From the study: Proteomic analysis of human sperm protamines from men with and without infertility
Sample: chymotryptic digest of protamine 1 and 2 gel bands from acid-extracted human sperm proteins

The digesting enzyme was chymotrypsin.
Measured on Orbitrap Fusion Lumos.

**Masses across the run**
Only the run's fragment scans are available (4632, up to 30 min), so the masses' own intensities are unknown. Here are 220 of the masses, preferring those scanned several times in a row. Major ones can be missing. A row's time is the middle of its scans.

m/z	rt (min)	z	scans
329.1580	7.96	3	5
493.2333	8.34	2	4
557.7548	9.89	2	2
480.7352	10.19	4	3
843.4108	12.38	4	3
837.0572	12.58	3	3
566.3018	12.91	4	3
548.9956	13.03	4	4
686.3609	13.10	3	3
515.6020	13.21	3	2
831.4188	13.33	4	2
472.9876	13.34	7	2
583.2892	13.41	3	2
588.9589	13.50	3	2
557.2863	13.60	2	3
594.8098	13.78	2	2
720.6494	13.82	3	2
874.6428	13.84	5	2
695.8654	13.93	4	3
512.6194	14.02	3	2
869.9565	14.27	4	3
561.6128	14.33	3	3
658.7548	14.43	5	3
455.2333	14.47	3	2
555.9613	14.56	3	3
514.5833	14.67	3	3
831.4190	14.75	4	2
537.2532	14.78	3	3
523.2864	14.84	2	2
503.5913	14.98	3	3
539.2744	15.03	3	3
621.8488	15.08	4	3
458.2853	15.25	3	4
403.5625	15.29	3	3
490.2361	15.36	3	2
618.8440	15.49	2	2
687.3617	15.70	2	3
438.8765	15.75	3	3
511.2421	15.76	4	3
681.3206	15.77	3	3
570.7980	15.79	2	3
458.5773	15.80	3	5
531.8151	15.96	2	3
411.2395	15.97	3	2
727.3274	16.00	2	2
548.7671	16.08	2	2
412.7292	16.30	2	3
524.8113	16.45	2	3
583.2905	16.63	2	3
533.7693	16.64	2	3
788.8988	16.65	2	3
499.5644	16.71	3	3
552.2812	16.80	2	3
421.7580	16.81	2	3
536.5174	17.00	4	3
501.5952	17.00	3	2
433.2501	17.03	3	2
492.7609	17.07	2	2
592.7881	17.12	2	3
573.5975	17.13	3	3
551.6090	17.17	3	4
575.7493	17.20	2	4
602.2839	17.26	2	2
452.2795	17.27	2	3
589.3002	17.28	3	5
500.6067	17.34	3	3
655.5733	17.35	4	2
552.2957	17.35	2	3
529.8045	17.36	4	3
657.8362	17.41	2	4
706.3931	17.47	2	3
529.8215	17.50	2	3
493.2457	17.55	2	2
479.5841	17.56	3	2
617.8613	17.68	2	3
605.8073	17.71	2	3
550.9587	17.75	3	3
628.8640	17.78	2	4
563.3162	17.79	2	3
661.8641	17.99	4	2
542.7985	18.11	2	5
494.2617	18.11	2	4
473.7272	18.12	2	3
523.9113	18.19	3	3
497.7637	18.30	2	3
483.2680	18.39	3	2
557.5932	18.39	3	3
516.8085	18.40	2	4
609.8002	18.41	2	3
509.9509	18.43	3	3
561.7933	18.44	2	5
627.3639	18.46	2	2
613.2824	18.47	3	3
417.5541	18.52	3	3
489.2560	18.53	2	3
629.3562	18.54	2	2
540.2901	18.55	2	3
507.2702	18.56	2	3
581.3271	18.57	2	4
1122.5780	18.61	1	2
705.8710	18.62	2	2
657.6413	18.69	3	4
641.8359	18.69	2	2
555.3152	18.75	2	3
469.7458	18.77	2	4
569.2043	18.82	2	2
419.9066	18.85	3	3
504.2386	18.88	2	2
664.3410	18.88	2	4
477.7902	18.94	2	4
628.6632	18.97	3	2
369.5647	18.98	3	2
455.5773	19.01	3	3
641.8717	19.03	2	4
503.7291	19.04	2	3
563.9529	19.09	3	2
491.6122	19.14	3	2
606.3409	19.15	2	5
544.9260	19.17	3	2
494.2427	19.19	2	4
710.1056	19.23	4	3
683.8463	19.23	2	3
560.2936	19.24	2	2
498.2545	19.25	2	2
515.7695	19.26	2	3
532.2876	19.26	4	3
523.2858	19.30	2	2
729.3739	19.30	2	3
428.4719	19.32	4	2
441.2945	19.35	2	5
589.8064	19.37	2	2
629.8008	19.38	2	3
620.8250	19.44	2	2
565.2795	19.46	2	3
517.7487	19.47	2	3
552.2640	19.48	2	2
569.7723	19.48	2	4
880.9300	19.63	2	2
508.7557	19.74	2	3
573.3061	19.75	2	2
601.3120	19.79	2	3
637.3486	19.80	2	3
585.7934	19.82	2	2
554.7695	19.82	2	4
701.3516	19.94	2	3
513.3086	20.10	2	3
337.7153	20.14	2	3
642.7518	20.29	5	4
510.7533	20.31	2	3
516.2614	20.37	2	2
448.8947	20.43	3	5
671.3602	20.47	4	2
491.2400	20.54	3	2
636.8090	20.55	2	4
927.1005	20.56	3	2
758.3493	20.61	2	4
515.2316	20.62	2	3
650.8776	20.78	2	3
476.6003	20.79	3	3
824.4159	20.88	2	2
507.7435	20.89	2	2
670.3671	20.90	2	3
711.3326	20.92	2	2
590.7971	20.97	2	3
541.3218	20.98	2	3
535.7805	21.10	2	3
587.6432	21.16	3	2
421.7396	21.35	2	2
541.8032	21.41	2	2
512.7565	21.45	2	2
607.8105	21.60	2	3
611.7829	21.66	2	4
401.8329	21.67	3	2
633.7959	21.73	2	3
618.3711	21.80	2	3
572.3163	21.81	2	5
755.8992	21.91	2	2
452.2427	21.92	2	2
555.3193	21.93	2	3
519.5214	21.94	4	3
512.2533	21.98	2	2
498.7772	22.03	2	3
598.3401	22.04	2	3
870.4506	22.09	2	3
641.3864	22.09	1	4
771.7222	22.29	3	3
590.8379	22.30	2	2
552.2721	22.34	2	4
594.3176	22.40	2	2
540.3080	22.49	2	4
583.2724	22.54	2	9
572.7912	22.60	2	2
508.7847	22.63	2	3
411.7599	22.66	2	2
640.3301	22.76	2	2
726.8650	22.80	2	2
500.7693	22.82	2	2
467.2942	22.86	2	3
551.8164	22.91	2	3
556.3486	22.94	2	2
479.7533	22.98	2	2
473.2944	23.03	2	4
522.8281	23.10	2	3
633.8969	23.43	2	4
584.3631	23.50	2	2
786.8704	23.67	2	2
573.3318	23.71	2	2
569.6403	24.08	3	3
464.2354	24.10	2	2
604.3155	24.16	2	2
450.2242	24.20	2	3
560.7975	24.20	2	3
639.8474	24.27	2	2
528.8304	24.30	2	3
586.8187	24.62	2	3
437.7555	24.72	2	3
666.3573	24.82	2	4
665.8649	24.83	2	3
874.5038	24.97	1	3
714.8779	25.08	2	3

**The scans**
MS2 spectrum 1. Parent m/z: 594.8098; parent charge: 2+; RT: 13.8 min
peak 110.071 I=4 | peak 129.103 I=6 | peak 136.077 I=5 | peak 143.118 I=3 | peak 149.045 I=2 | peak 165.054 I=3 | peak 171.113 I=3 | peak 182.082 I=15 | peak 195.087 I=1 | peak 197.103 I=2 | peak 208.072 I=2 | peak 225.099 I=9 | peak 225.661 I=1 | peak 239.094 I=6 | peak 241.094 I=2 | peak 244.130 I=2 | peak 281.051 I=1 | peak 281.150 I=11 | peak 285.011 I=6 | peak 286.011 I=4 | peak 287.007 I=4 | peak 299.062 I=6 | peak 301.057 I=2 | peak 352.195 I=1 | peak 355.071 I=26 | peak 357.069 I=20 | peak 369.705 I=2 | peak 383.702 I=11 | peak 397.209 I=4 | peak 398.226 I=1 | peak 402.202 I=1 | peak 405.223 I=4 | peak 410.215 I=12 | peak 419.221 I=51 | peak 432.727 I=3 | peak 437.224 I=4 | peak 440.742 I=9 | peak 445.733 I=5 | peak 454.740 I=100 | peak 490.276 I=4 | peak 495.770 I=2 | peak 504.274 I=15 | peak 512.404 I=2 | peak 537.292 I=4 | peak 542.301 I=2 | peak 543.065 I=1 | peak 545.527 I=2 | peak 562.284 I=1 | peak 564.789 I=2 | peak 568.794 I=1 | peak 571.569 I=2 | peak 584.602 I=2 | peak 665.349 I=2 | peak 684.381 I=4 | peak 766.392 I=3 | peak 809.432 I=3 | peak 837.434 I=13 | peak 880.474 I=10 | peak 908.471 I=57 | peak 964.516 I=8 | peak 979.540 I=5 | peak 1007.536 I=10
Explained peaks: 110.071 [immonium H]; 136.077 [immonium Y]; 143.118 [int(AV-CO)]; 171.113 [int(AV)]; 182.082 [y1]; 195.087 [int(HG)]; 197.103 [a2]; 225.099 [b2]; 244.130 [int(ATA)]; 281.150 [y2]; 383.702 [b8++]; 410.215 [b9-H2O++]; 419.221 [b9++]; 445.733 [b10-H2O++]; 454.740 [b10++]; 504.274 [b11++]; 537.292 [b5]; 665.349 [b7]; 766.392 [b8]; 837.434 [b9]; 880.474 [a10]; 908.471 [b10]; 964.516 [y10]; 979.540 [a11]; 1007.536 [b11]
Putative IDs:
#1 SHGRVGATAAVY (almost certain, 99%)

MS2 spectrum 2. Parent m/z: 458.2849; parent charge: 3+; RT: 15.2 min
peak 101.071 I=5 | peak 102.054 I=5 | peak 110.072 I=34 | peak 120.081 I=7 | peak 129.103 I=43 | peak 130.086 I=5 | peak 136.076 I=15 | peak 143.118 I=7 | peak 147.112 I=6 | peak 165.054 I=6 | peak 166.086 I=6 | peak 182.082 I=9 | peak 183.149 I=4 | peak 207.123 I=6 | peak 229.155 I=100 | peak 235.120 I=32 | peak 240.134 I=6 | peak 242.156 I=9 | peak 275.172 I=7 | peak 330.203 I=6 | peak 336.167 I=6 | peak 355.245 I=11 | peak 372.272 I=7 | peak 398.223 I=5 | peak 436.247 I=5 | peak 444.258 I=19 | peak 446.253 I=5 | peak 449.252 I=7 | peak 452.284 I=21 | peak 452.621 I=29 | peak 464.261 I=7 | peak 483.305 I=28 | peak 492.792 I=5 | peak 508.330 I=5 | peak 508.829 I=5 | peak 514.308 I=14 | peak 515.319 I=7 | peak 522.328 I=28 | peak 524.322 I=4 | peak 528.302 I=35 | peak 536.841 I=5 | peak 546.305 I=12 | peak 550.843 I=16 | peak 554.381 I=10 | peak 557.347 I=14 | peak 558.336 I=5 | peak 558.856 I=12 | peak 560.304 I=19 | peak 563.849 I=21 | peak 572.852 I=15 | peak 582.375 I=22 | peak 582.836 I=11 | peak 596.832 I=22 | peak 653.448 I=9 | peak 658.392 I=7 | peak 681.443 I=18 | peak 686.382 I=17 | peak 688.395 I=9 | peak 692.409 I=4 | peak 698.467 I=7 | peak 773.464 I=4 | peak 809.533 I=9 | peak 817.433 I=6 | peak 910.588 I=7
Explained peaks: 101.071 [immonium Q]; 110.072 [immonium H]; 120.081 [b2-NH3++]; 207.123 [int(PH-CO)]; 229.155 [y2]; 235.120 [int(PH)]; 242.156 [b4++]; 330.203 [y3]; 336.167 [int(PHT)]; 355.245 [b3]; 449.252 [y4-H2O]; 452.284 [precursor-H2O+++]; 452.621 [precursor-H2O+++ isotope]; 464.261 [int(KPHT)]; 483.305 [b4]; 522.328 [b9++]; 546.305 [y5-H2O]; 554.381 [a5]; 563.849 [b10-H2O++]; 572.852 [b10++]; 582.375 [b5]; 653.448 [a6]; 681.443 [b6]; 692.409 [y6]; 773.464 [y7-H2O]; 809.533 [b7]
Putative IDs:
#1 RVVQVVKPHTPL (almost certain, 99%)

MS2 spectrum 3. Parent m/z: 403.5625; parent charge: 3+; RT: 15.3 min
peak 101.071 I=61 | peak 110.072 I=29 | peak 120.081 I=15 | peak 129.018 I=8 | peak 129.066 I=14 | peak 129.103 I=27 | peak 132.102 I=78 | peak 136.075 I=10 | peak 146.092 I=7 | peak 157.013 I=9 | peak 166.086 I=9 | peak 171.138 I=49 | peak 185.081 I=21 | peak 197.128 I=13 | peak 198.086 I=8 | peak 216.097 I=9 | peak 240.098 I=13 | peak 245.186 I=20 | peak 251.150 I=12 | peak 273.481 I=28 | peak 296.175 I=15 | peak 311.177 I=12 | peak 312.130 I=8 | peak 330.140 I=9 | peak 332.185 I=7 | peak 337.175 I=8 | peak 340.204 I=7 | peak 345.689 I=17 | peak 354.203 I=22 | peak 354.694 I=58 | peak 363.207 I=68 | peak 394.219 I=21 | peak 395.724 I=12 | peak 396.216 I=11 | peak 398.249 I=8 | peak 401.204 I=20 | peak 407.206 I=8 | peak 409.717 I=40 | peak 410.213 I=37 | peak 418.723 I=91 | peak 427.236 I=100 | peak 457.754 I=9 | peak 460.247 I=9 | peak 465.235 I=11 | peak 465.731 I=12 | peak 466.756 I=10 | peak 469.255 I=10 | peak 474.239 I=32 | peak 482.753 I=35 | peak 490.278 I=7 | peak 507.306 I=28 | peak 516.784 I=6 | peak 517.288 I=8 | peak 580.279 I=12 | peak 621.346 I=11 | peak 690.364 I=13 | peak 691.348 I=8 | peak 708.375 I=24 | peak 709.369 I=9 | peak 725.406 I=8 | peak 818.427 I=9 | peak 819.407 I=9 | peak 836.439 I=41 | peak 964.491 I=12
Explained peaks: 101.071 [immonium Q]; 110.072 [immonium H]; 120.081 [b2-H2O++]; 132.102 [y1]; 198.086 [int(SQ-H2O)]; 216.097 [int(SQ)]; 245.186 [y2]; 251.150 [int(HL)]; 311.177 [b6++]; 330.140 [int(GGSQ)]; 345.689 [b7-H2O++]; 354.694 [b7++]; 394.219 [b3]; 409.717 [b8-H2O++]; 410.213 [b8-NH3++]; 418.723 [b8++]; 474.239 [b9-NH3++]; 482.753 [b9++]; 490.278 [b4-NH3]; 507.306 [b4]; 621.346 [b6]; 690.364 [b7-H2O]; 691.348 [b7-NH3]; 708.375 [b7]; 818.427 [b8-H2O]; 819.407 [b8-NH3]; 836.439 [b8]; 964.491 [b9]
Putative IDs:
#1 KQHLGGSQQLL (almost certain, 99%)

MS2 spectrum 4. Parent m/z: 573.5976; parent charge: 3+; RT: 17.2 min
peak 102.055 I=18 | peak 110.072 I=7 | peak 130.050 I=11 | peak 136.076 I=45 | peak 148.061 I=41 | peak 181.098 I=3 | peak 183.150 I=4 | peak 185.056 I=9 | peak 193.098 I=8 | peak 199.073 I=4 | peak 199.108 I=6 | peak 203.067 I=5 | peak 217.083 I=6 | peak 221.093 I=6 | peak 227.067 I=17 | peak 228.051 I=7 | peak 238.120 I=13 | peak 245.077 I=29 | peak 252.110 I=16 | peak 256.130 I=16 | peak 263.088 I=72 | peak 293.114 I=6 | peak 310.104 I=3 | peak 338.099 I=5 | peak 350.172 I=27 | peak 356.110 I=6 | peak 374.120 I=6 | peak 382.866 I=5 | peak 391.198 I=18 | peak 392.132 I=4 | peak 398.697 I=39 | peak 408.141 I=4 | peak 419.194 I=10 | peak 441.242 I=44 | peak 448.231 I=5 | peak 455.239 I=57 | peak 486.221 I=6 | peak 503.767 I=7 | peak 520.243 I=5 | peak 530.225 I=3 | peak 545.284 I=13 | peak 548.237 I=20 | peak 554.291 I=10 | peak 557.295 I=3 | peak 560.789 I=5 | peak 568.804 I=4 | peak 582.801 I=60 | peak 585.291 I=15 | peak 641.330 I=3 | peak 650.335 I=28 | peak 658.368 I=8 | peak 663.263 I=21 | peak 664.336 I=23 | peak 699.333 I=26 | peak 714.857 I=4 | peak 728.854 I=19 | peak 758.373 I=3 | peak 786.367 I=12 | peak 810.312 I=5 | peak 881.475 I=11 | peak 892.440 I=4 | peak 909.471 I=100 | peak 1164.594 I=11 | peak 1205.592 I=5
Explained peaks: 102.055 [immonium E]; 110.072 [immonium H]; 130.050 [y1-H2O]; 136.076 [immonium Y]; 148.061 [y1]; 181.098 [int(PT-H2O)]; 193.098 [int(GY-CO)]; 199.108 [int(PT)]; 221.093 [int(GY)]; 238.120 [int(PTG-H2O)]; 245.077 [y2-H2O]; 252.110 [b2]; 256.130 [int(PTG)]; 263.088 [y2]; 293.114 [int(YE)]; 350.172 [b6++]; 374.120 [y3-H2O]; 392.132 [y3]; 398.697 [b7++]; 408.141 [int(YED)]; 419.194 [int(PTGY)]; 448.231 [int(NPHV)]; 455.239 [b8++]; 486.221 [b4]; 503.767 [b9++]; 545.284 [b10-H2O++]; 548.237 [int(PTGYE)]; 554.291 [b10++]; 557.295 [a5]; 582.801 [b11++]; 585.291 [b5]; 658.368 [int(PHVNPL)]; 663.263 [int(PTGYED)]; 664.336 [b12++]; 699.333 [b6]; 728.854 [b13++]; 786.367 [b14++]; 810.312 [y7]; 881.475 [a8]; 892.440 [b8-NH3]; 909.471 [b8]; 1164.594 [b11]
Putative IDs:
#1 HNPHVNPLPTGYEDE (almost certain, 99%)

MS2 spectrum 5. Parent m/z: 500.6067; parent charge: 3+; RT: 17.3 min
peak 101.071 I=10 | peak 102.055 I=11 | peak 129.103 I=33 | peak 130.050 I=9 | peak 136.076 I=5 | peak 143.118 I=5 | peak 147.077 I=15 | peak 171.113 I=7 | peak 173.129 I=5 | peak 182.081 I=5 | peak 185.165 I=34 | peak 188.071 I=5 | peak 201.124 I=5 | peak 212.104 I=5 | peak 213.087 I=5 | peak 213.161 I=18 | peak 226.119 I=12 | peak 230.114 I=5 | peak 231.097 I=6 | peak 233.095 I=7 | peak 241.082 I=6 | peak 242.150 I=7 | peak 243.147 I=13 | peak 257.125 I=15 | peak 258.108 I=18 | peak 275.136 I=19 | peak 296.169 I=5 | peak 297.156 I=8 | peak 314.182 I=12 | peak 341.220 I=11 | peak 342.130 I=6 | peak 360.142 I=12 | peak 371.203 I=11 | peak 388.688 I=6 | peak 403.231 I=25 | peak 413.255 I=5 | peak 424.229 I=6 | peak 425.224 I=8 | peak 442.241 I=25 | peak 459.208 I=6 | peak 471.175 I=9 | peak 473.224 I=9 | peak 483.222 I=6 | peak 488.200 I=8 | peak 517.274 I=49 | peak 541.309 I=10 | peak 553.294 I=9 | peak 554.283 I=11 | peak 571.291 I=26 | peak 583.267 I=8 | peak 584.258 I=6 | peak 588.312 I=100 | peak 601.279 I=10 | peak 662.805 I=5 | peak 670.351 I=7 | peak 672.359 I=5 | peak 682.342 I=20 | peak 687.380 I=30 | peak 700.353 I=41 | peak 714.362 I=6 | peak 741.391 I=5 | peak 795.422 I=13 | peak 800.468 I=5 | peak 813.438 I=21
Explained peaks: 101.071 [immonium Q]; 102.055 [immonium E]; 130.050 [y1-NH3]; 143.118 [int(VA-CO)]; 147.077 [y1]; 171.113 [int(VA)]; 185.165 [a2]; 212.104 [int(QT-H2O)]; 213.087 [int(TE-H2O)]; 213.161 [b2]; 230.114 [int(QT)]; 231.097 [int(TE)]; 242.150 [int(LQ)]; 243.147 [int(NK)]; 257.125 [y2-H2O]; 258.108 [y2-NH3]; 275.136 [y2]; 314.182 [int(ANK)]; 341.220 [b3]; 342.130 [int(TEE-H2O)]; 360.142 [int(TEE)]; 371.203 [int(NKQ)]; 403.231 [y3]; 413.255 [int(VANK)]; 442.241 [int(ANKQ)]; 473.224 [int(TEEL)]; 488.200 [int(QTEE)]; 517.274 [y4]; 553.294 [b5-H2O]; 554.283 [b5-NH3]; 571.291 [y5-NH3]; 588.312 [y5]; 670.351 [y6-NH3]; 672.359 [a6]; 682.342 [b6-H2O]; 687.380 [y6]; 700.353 [b6]; 795.422 [b7-H2O]; 800.468 [y7]; 813.438 [b7]
Putative IDs:
#1 VLQTEELVANKQQ (almost certain, 99%)

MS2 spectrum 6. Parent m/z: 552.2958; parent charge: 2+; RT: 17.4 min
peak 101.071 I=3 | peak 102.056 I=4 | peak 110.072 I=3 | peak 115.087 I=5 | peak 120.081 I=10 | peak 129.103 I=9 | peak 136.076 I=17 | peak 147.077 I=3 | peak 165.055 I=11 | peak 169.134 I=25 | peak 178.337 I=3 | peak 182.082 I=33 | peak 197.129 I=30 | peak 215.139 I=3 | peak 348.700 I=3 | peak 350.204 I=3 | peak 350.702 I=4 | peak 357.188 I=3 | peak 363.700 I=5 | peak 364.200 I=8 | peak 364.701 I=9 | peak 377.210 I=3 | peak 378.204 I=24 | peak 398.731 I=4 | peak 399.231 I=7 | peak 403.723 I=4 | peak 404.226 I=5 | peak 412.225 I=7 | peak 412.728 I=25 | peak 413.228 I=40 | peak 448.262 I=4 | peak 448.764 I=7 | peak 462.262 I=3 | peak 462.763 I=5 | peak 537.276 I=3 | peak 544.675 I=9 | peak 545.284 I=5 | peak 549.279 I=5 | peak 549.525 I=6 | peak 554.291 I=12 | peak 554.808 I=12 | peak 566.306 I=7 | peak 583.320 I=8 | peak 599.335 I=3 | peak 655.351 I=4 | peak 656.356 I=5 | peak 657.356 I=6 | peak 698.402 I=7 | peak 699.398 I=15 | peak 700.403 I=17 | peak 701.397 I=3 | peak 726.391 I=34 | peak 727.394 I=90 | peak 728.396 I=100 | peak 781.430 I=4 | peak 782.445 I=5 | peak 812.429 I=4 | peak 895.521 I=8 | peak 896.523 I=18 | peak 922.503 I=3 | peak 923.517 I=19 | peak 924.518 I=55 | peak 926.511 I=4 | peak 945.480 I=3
Explained peaks: 102.056 [immonium E]; 136.076 [immonium Y]; 182.082 [y1]; 357.188 [b3]; 363.700 [b8++]; 378.204 [y3]; 412.225 [b9++]; 655.351 [b7]; 726.391 [b8]; 922.503 [b10]
Putative IDs:
#1 AERIGAGAPVY (almost certain, 99%)

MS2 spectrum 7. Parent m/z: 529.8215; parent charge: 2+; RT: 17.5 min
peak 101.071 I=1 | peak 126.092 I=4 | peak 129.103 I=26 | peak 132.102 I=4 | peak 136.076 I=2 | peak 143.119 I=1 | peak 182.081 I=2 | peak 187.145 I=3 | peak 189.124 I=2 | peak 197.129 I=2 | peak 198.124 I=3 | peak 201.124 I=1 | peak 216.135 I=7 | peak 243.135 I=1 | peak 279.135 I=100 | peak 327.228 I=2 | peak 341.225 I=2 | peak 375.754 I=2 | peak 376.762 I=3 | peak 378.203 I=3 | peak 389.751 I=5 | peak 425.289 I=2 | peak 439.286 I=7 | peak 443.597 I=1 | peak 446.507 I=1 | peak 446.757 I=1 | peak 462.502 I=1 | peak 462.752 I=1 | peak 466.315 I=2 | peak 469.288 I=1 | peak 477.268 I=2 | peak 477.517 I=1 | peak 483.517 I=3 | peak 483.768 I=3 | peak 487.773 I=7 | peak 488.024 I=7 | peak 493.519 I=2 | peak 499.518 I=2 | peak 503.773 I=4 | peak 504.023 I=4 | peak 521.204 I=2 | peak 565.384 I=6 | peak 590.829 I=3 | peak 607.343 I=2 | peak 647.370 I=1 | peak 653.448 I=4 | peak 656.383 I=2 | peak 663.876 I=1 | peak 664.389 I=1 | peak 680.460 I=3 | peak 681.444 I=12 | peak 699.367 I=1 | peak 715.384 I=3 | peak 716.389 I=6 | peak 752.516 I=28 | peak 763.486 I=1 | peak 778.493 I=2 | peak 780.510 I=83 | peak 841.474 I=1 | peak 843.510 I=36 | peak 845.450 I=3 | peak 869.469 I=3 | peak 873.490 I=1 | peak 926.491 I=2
Explained peaks: 136.076 [immonium Y]; 182.081 [y1]; 197.129 [int(VP)]; 198.124 [b2-H2O]; 216.135 [b2]; 279.135 [y2]; 341.225 [b6++]; 378.203 [y3]; 439.286 [b8++]; 466.315 [int(PRLV)]; 469.288 [b4]; 477.268 [y4]; 565.384 [int(PRLVV)]; 653.448 [a6]; 681.444 [b6]; 752.516 [a7]; 763.486 [b7-NH3]; 780.510 [b7]; 843.510 [y7]
Putative IDs:
#1 SKPRLVVPY (almost certain, 99%)

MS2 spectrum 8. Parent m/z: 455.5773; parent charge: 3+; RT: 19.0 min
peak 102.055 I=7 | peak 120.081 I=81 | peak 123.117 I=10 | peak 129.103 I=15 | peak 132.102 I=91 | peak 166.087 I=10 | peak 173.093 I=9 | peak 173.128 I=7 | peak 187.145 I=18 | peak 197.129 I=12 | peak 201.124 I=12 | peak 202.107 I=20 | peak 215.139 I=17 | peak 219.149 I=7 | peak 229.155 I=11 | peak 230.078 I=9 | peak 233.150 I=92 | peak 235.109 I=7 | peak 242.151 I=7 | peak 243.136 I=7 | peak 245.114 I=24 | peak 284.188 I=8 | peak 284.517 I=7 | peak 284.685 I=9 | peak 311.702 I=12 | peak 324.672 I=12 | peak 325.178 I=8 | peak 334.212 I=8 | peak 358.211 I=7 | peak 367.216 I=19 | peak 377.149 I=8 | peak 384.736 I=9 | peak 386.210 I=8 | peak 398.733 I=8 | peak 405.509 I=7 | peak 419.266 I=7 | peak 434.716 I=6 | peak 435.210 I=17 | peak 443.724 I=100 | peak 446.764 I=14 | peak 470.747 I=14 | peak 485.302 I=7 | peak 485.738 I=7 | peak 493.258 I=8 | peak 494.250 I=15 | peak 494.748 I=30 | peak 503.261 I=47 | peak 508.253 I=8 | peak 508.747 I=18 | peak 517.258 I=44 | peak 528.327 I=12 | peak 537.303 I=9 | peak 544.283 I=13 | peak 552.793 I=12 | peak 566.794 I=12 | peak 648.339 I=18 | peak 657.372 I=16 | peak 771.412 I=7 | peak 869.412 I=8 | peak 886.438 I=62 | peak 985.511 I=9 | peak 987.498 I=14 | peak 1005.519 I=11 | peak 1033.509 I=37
Explained peaks: 102.055 [immonium E]; 120.081 [immonium F]; 132.102 [y1]; 173.093 [int(TA)]; 173.128 [int(VT-CO)]; 201.124 [int(VT)]; 215.139 [y2-H2O]; 230.078 [int(ND)]; 233.150 [y2]; 377.149 [int(NDF)]; 386.210 [b7++]; 434.716 [b8-H2O++]; 435.210 [b8-NH3++]; 443.724 [b8++]; 508.253 [b9-H2O++]; 508.747 [b9-NH3++]; 517.258 [b9++]; 528.327 [b5]; 566.794 [b10++]; 657.372 [b6]; 771.412 [b7]; 869.412 [b8-NH3]; 886.438 [b8]; 1005.519 [a9]; 1033.509 [b9]
Putative IDs:
#1 KRTAAENDFVTL (almost certain, 99%)

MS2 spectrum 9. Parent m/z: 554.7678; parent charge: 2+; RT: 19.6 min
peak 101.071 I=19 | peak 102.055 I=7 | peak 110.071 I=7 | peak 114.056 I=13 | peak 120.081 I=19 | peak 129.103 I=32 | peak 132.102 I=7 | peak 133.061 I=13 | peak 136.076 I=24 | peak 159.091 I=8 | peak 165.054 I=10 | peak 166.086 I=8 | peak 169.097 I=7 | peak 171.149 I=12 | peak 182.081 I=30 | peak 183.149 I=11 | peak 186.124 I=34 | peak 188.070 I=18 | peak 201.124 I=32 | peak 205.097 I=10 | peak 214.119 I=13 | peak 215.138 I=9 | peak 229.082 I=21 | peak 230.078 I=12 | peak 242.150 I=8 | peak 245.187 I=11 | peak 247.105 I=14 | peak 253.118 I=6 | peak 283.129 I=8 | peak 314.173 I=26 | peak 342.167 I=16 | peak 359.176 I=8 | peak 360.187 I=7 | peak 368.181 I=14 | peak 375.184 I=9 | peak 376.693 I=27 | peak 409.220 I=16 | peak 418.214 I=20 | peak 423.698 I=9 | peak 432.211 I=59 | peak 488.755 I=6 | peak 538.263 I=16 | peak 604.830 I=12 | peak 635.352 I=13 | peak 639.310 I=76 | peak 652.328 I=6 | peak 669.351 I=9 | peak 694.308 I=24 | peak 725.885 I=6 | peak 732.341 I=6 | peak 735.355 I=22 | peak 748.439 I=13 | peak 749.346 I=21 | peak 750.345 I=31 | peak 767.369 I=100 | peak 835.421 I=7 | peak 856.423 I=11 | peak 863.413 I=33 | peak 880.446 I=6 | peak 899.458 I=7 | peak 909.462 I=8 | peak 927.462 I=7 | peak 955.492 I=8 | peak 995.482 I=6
Explained peaks: 101.071 [immonium Q]; 102.055 [immonium E]; 114.056 [b1]; 136.076 [immonium Y]; 182.081 [y1]; 229.082 [b2]; 242.150 [int(IQ)]; 253.118 [y2]; 314.173 [a3]; 342.167 [b3]; 375.184 [y6-H2O++]; 409.220 [y3]; 432.211 [y7-NH3++]; 538.263 [y4]; 639.310 [y5]; 750.345 [y6-NH3]; 767.369 [y6]; 856.423 [b7]; 880.446 [y7]; 899.458 [a8]; 927.462 [b8]; 995.482 [y8]
Putative IDs:
#1 [Acetyl]-ADIQTERAY (almost certain, 99%)

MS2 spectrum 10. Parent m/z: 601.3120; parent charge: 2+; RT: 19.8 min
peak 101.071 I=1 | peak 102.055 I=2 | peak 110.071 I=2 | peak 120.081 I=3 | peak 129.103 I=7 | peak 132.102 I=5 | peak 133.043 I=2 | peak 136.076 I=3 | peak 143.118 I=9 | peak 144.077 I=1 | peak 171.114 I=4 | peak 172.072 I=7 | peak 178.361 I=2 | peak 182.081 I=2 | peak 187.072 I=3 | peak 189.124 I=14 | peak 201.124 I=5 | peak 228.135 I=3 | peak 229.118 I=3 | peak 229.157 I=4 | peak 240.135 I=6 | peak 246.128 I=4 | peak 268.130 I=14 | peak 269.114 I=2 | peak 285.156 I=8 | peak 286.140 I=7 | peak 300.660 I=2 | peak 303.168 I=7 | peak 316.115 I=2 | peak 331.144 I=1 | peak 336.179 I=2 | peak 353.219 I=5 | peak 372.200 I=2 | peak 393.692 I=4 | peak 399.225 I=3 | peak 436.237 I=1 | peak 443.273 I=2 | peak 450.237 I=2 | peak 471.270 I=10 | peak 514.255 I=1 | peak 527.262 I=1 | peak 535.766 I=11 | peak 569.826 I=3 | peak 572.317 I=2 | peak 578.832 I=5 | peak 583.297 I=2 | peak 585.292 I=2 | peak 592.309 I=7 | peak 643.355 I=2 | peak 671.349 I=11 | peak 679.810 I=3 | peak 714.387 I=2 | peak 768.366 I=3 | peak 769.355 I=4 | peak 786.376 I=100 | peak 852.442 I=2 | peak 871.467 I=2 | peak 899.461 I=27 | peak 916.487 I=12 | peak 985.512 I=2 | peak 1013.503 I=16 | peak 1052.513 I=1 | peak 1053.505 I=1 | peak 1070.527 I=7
Explained peaks: 101.071 [immonium Q]; 102.055 [immonium E]; 132.102 [y1]; 144.077 [int(NG-CO)]; 171.114 [y2-H2O]; 172.072 [int(NG)]; 187.072 [int(AD)]; 189.124 [y2]; 201.124 [int(VE-CO)]; 228.135 [int(IN)]; 229.118 [int(VE)]; 285.156 [y3-H2O]; 286.140 [y3-NH3]; 300.660 [b5++]; 303.168 [y3]; 316.115 [int(EAD)]; 336.179 [b6++]; 372.200 [b3]; 393.692 [b7++]; 399.225 [y4-NH3]; 443.273 [a4]; 450.237 [b8++]; 471.270 [b4]; 514.255 [y5-NH3]; 535.766 [b10++]; 585.292 [y6-NH3]; 592.309 [precursor-H2O++]; 643.355 [a6]; 671.349 [b6]; 768.366 [b7-H2O]; 769.355 [b7-NH3]; 786.376 [b7]; 871.467 [a8]; 899.461 [b8]; 985.512 [a9]; 1013.503 [b9]; 1052.513 [b10-H2O]; 1053.505 [b10-NH3]; 1070.527 [b10]
Putative IDs:
#1 RQSVEADINGL (almost certain, 99%)

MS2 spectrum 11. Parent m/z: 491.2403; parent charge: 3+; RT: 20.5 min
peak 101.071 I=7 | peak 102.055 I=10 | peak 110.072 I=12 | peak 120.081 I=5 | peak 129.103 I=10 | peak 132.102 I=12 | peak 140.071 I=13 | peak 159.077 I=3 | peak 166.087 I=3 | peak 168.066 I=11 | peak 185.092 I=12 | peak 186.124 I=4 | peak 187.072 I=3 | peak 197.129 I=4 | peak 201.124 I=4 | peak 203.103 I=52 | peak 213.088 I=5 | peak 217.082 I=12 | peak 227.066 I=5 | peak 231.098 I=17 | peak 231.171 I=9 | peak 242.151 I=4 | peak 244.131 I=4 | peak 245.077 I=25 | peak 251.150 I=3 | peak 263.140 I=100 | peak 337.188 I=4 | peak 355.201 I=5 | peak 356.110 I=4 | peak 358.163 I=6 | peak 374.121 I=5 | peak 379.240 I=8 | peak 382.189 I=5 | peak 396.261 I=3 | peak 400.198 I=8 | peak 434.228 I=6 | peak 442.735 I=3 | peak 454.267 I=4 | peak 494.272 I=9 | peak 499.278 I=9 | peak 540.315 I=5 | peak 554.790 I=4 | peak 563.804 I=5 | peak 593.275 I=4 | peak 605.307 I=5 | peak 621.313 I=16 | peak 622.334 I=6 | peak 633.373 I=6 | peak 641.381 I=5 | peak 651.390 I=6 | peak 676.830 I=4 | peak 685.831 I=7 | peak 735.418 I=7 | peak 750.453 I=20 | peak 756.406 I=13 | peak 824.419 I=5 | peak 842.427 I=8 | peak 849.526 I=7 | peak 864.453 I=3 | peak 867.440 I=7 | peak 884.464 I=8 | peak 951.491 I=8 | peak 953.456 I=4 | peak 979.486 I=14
Explained peaks: 101.071 [immonium Q]; 102.055 [immonium E]; 110.072 [immonium H]; 120.081 [immonium F]; 166.087 [y1]; 203.103 [a2]; 213.088 [b2-H2O]; 217.082 [int(ED-CO)]; 227.066 [int(ED-H2O)]; 231.098 [b2]; 242.151 [int(LQ)]; 244.131 [int(DK)]; 245.077 [int(ED)]; 251.150 [int(IH)]; 263.140 [y2]; 356.110 [int(EDE-H2O)]; 358.163 [int(DEL)]; 374.121 [int(EDE)]; 382.189 [y3-H2O]; 400.198 [y3]; 442.735 [y7++]; 494.272 [int(DKIH)]; 499.278 [y8++]; 554.790 [y9-H2O++]; 563.804 [y9++]; 621.313 [y10++]; 641.381 [y5]; 676.830 [y11-H2O++]; 685.831 [y11++]; 756.406 [y6]; 867.440 [y7-NH3]; 884.464 [y7]
Putative IDs:
#1 TEDELQDKIHPF (almost certain, 99%)

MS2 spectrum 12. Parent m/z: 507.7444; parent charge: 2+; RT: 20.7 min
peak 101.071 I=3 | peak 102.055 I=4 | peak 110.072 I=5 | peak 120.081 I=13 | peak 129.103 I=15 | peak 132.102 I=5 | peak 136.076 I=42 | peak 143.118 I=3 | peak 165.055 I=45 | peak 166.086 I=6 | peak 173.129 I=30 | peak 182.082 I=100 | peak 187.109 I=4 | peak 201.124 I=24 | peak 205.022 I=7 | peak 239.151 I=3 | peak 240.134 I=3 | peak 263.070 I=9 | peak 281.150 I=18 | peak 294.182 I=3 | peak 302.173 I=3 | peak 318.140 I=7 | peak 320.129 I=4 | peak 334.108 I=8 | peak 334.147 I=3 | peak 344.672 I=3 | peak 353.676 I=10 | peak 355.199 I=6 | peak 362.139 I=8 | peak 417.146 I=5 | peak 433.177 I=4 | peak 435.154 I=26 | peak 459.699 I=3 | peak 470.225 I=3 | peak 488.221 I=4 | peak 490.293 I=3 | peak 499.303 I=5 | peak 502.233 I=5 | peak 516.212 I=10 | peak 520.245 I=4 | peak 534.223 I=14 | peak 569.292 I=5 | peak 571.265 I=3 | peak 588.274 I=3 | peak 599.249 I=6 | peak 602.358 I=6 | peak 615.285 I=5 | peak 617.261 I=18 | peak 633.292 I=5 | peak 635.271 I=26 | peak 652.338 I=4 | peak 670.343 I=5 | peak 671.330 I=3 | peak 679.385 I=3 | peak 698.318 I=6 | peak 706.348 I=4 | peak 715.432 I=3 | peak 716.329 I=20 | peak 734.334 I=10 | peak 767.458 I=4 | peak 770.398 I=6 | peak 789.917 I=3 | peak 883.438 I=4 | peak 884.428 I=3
Explained peaks: 136.076 [immonium Y]; 173.129 [a2]; 182.082 [y1]; 201.124 [b2]; 263.070 [int(M[Oxidation]D)]; 281.150 [y2]; 302.173 [b3]; 320.129 [int(TAM[Oxidation])]; 334.108 [int(AM[Oxidation]D)]; 355.199 [b4-H2O]; 362.139 [int(M[Oxidation]DV)]; 433.177 [int(AM[Oxidation]DV)]; 435.154 [int(TAM[Oxidation]D)]; 502.233 [b5-H2O]; 520.245 [b5]; 617.261 [b6-H2O]; 635.271 [b6]; 670.343 [b7-CH4SO]; 706.348 [a7]; 716.329 [b7-H2O]; 734.334 [b7]
Putative IDs:
#1 TVTAM[Oxidation]DVVY (almost certain, 99%)

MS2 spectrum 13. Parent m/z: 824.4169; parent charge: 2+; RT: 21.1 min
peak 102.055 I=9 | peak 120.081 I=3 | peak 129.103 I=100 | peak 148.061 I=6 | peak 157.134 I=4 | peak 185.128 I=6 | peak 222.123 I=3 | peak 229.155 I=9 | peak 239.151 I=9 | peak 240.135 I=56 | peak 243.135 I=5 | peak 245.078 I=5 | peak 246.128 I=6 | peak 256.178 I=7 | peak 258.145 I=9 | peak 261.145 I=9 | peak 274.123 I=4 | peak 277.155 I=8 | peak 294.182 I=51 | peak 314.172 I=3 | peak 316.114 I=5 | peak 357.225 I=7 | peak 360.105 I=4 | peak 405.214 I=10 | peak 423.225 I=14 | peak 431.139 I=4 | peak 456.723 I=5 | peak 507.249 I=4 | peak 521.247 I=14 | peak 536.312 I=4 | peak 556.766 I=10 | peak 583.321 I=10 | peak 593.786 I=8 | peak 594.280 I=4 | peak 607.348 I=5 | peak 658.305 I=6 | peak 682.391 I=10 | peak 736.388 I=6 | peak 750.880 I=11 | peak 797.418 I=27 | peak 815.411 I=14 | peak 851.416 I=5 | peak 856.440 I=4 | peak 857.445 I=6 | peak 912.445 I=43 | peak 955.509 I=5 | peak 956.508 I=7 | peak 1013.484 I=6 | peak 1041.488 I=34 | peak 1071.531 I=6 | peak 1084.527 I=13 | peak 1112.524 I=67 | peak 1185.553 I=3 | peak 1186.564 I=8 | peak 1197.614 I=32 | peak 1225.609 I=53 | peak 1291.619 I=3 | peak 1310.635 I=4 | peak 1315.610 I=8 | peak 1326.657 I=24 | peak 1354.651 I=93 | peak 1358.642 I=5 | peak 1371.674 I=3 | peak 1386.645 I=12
Explained peaks: 102.055 [immonium E]; 120.081 [immonium F]; 157.134 [int(AL-CO)]; 185.128 [int(AL)]; 239.151 [b2-NH3]; 240.135 [int(EK-H2O)]; 243.135 [int(LE)]; 245.078 [int(DE)]; 256.178 [b2]; 258.145 [int(EK)]; 277.155 [y2-NH3]; 294.182 [y2]; 314.172 [int(EAL)]; 316.114 [int(DEA)]; 357.225 [b3]; 360.105 [int(DDE)]; 405.214 [y3-H2O]; 423.225 [y3]; 431.139 [int(DDEA)]; 456.723 [b8++]; 521.247 [b9++]; 536.312 [y4]; 556.766 [b10++]; 583.321 [b5]; 607.348 [y5]; 682.391 [b6]; 736.388 [y6]; 797.418 [b7]; 815.411 [precursor-H2O++]; 851.416 [y7]; 912.445 [b8]; 1041.488 [b9]; 1084.527 [a10]; 1112.524 [b10]; 1197.614 [a11]; 1225.609 [b11]; 1291.619 [y11]; 1326.657 [a12]; 1354.651 [b12]
Putative IDs:
#1 VRTPEVDDEALEKF (almost certain, 99%)

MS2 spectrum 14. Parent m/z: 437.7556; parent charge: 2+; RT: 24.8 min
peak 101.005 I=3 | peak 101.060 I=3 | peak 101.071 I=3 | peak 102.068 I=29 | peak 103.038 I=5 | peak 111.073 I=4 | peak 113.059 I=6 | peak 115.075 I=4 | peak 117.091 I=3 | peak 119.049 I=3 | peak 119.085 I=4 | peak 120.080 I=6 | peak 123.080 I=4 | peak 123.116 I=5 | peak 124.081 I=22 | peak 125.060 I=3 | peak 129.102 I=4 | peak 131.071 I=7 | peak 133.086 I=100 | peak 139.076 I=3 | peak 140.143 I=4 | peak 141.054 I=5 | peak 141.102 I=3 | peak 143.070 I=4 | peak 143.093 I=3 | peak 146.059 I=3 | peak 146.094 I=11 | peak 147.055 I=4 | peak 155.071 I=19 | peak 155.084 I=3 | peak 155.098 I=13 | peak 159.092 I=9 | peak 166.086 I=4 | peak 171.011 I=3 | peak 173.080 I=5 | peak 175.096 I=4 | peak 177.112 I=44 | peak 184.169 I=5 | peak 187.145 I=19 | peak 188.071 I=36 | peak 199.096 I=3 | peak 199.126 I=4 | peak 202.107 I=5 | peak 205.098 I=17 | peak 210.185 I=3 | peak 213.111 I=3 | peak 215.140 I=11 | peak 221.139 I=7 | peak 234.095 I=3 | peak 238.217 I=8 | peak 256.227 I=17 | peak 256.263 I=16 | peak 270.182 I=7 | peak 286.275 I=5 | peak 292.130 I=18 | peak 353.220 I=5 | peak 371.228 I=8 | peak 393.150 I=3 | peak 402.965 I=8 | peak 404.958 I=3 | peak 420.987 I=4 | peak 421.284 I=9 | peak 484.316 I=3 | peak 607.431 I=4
Explained peaks: 159.092 [immonium W]; 187.145 [a2]; 205.098 [y1]; 215.140 [b2]; 292.130 [y2]; 353.220 [b4-H2O]; 371.228 [b4]; 484.316 [b5]
Putative IDs:
#1 TLVGIVSW (highly likely, 85%)

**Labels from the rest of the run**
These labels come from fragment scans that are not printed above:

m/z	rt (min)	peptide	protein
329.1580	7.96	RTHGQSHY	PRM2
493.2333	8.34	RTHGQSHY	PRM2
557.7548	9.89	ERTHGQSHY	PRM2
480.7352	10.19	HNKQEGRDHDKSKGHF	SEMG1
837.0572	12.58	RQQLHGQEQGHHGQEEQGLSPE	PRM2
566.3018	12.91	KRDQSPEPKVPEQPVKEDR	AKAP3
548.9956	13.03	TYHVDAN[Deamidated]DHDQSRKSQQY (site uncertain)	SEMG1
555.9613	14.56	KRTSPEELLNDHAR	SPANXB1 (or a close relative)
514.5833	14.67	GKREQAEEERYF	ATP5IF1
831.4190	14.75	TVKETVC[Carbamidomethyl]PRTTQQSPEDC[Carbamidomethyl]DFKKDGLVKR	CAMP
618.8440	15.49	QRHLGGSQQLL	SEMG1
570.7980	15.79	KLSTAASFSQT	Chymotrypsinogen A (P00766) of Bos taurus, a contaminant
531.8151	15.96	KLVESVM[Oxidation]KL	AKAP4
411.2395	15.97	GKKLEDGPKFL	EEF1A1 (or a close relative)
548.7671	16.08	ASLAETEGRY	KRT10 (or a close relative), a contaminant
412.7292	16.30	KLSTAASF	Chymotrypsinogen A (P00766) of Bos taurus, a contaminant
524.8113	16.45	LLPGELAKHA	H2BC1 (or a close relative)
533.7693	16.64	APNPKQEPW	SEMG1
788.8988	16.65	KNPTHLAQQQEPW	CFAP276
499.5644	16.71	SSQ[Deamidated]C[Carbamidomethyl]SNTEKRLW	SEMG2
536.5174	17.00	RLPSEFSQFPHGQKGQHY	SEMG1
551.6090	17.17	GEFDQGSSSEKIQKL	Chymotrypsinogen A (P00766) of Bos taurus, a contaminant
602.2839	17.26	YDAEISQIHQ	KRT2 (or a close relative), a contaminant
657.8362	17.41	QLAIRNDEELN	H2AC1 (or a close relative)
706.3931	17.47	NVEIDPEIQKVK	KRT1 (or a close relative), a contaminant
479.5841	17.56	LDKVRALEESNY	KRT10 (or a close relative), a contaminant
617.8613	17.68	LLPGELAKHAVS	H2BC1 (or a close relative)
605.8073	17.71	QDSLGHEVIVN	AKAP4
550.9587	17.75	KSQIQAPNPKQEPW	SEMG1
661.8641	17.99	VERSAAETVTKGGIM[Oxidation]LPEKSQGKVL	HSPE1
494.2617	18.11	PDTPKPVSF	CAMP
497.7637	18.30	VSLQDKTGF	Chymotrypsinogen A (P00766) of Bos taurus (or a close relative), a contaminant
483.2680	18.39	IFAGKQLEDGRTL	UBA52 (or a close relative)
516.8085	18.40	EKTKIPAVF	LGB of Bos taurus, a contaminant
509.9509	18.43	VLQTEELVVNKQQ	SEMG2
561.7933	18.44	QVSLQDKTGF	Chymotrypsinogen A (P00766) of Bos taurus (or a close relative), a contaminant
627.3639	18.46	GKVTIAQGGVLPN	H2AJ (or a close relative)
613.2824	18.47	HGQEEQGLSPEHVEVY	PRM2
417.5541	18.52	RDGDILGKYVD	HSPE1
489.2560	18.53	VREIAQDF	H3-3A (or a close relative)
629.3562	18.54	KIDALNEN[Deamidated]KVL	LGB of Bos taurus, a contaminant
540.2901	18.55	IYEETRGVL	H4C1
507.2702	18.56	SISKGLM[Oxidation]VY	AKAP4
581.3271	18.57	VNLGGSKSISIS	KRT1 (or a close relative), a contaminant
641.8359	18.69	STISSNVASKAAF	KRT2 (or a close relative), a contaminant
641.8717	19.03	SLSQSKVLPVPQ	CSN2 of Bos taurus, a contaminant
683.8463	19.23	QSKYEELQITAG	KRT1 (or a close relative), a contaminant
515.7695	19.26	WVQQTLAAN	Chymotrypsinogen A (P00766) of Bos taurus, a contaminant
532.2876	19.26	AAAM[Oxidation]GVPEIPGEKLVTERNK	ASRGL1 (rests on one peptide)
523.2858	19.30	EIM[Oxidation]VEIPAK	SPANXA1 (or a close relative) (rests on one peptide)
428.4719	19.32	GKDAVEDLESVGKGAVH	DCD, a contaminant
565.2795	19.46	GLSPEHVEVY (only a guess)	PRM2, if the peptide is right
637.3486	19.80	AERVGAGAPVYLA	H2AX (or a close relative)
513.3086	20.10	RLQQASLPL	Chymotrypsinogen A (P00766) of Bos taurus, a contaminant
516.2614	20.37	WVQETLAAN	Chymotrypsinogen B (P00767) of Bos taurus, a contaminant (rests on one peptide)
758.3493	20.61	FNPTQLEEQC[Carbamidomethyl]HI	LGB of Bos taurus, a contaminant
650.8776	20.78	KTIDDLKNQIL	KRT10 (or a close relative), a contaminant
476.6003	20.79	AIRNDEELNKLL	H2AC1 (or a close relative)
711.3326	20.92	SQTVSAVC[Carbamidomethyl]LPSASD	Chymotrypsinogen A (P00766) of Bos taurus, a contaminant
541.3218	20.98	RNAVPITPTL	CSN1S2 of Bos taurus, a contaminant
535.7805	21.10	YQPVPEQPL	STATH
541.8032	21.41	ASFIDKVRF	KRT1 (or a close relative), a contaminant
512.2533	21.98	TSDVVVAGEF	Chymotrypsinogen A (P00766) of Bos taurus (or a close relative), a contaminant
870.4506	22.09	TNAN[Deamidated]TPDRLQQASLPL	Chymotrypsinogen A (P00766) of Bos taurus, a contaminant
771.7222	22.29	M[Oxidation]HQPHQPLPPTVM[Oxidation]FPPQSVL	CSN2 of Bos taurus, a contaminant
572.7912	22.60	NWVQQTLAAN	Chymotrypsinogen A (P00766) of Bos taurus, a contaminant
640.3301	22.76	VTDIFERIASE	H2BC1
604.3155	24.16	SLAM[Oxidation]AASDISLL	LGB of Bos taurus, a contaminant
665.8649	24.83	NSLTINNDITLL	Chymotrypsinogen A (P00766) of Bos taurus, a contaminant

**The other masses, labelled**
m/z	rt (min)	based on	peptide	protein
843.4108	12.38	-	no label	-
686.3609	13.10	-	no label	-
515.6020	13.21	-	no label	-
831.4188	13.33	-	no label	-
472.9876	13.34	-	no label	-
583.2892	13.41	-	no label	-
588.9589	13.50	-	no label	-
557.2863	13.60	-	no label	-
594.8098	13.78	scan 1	SHGRVGATAAVY	H2AZ1 (or a close relative)
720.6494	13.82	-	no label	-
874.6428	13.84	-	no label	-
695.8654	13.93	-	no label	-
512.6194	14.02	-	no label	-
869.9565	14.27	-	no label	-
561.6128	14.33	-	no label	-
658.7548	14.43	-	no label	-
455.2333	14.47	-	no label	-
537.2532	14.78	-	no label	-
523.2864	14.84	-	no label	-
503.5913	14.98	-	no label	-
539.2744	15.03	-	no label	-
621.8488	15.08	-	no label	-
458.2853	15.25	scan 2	RVVQVVKPHTPL	KGD4
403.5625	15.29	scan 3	KQHLGGSQQLL	SEMG2
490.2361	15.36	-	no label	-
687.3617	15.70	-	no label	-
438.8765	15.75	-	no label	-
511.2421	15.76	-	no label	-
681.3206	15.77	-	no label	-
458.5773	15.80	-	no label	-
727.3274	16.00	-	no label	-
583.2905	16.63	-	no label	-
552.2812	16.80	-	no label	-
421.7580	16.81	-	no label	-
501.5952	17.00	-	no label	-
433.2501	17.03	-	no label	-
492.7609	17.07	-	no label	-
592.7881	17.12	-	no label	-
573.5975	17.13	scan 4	HNPHVNPLPTGYEDE	COX6A1
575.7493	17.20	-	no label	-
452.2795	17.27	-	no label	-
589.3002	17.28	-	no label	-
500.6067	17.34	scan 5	VLQTEELVANKQQ	SEMG1
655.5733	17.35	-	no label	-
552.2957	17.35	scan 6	AERIGAGAPVY	H2AC1
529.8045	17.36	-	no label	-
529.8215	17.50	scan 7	SKPRLVVPY	CABYR
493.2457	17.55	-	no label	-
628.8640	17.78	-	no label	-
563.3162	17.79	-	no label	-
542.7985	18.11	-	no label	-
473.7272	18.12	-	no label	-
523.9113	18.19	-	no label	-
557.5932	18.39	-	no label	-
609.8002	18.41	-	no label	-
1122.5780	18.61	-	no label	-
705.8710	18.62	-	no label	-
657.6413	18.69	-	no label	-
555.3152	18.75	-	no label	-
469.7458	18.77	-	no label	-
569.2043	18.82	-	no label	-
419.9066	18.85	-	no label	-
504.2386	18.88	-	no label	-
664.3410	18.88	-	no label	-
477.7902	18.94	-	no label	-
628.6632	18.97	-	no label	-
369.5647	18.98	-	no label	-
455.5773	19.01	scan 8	KRTAAENDFVTL	KRT2 (or a close relative), a contaminant
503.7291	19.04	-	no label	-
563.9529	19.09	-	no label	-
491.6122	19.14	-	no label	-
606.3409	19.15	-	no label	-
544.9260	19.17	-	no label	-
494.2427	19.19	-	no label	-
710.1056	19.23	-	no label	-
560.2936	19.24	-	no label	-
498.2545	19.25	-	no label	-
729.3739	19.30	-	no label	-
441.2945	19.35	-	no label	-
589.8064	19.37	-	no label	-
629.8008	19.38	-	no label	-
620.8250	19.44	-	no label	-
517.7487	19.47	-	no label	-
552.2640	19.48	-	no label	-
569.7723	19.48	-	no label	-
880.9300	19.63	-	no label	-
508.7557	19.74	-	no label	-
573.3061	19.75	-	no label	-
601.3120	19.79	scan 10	RQSVEADINGL	KRT10 (or a close relative), a contaminant
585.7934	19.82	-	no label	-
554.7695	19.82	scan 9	[Acetyl]-ADIQTERAY	RPS11
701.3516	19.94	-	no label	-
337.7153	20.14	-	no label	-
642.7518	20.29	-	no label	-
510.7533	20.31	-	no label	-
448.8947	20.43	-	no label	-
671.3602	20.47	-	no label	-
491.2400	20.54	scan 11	TEDELQDKIHPF	CSN2 of Bos taurus, a contaminant
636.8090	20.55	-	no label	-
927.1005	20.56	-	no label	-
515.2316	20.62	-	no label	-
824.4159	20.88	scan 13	VRTPEVDDEALEKF	LGB of Bos taurus, a contaminant
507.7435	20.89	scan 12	TVTAM[Oxidation]DVVY	H4C1
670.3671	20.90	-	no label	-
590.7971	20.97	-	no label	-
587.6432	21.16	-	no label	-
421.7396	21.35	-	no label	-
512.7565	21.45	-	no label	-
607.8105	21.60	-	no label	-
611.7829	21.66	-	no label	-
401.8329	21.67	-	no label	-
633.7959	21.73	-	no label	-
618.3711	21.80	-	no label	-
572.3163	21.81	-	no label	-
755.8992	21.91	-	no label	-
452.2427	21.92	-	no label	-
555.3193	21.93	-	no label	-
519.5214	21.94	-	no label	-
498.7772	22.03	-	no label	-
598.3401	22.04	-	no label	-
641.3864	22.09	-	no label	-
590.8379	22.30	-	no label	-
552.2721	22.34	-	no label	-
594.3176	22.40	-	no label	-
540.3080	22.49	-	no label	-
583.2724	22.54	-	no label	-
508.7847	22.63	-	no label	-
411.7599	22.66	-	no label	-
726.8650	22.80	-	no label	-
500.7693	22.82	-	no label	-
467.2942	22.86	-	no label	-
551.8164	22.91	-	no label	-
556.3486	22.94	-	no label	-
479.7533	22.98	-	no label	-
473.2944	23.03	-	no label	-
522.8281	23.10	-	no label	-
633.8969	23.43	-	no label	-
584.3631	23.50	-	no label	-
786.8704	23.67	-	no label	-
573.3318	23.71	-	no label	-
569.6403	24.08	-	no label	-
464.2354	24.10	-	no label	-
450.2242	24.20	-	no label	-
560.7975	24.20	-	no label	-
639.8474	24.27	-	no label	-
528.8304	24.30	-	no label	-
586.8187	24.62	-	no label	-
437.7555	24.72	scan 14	TLVGIVSW	Chymotrypsinogen A (P00766) of Bos taurus (or a close relative), a contaminant
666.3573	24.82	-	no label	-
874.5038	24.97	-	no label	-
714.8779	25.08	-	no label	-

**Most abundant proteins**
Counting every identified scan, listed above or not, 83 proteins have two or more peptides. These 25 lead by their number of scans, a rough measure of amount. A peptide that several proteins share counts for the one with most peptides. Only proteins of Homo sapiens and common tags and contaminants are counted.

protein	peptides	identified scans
Chymotrypsinogen A (P00766, Bos taurus), a common contaminant	89	154
Semenogelin-1 (SEMG1, P04279)	61	110
Semenogelin-2 (SEMG2, Q02383)	36	92
Keratin, type II cytoskeletal 1 (KRT1, P04264), a common contaminant	61	85
Keratin, type I cytoskeletal 10 (KRT10, P13645), a common contaminant	56	79
A-kinase anchor protein 4 (AKAP4, Q5JQC9)	42	71
Histone H2B type 1-A (H2BC1, Q96A08)	35	68
Beta-lactoglobulin (LGB, P02754, Bos taurus), a common contaminant	37	65
Protamine-2 (PRM2, P04554)	29	64
Histone H2A type 1-A (H2AC1, Q96QV6)	35	54
Keratin, type I cytoskeletal 9 (KRT9, P35527), a common contaminant	38	51
Beta-casein (CSN2, P02666, Bos taurus), a common contaminant	26	41
Keratin, type II cytoskeletal 2 epidermal (KRT2, P35908), a common contaminant	19	29
Histone H3.3 (H3-3A, P84243) (or a close relative)	17	29
Alpha-S2-casein (CSN1S2, P02663, Bos taurus), a common contaminant	20	26
Alpha-S1-casein (CSN1S1, P02662, Bos taurus), a common contaminant	16	20
Dermcidin (DCD, P81605), a common contaminant	10	20
Cathelicidin antimicrobial peptide (CAMP, P49913)	11	18
Histone H4 (H4C1, P62805)	11	15
Alpha-lactalbumin (LALBA, P00711, Bos taurus), a common contaminant	11	15
Calcium-binding tyrosine phosphorylation-regulated protein (CABYR, O75952)	8	14
Protein S100-A9 (S100A9, P06702)	7	14
Sperm acrosome-associated protein 9 (SPACA9, Q96E40)	7	12
Albumin (ALB, P02769, Bos taurus), a common contaminant	8	11
ATPase inhibitor, mitochondrial (ATP5IF1, Q9UII2)	6	11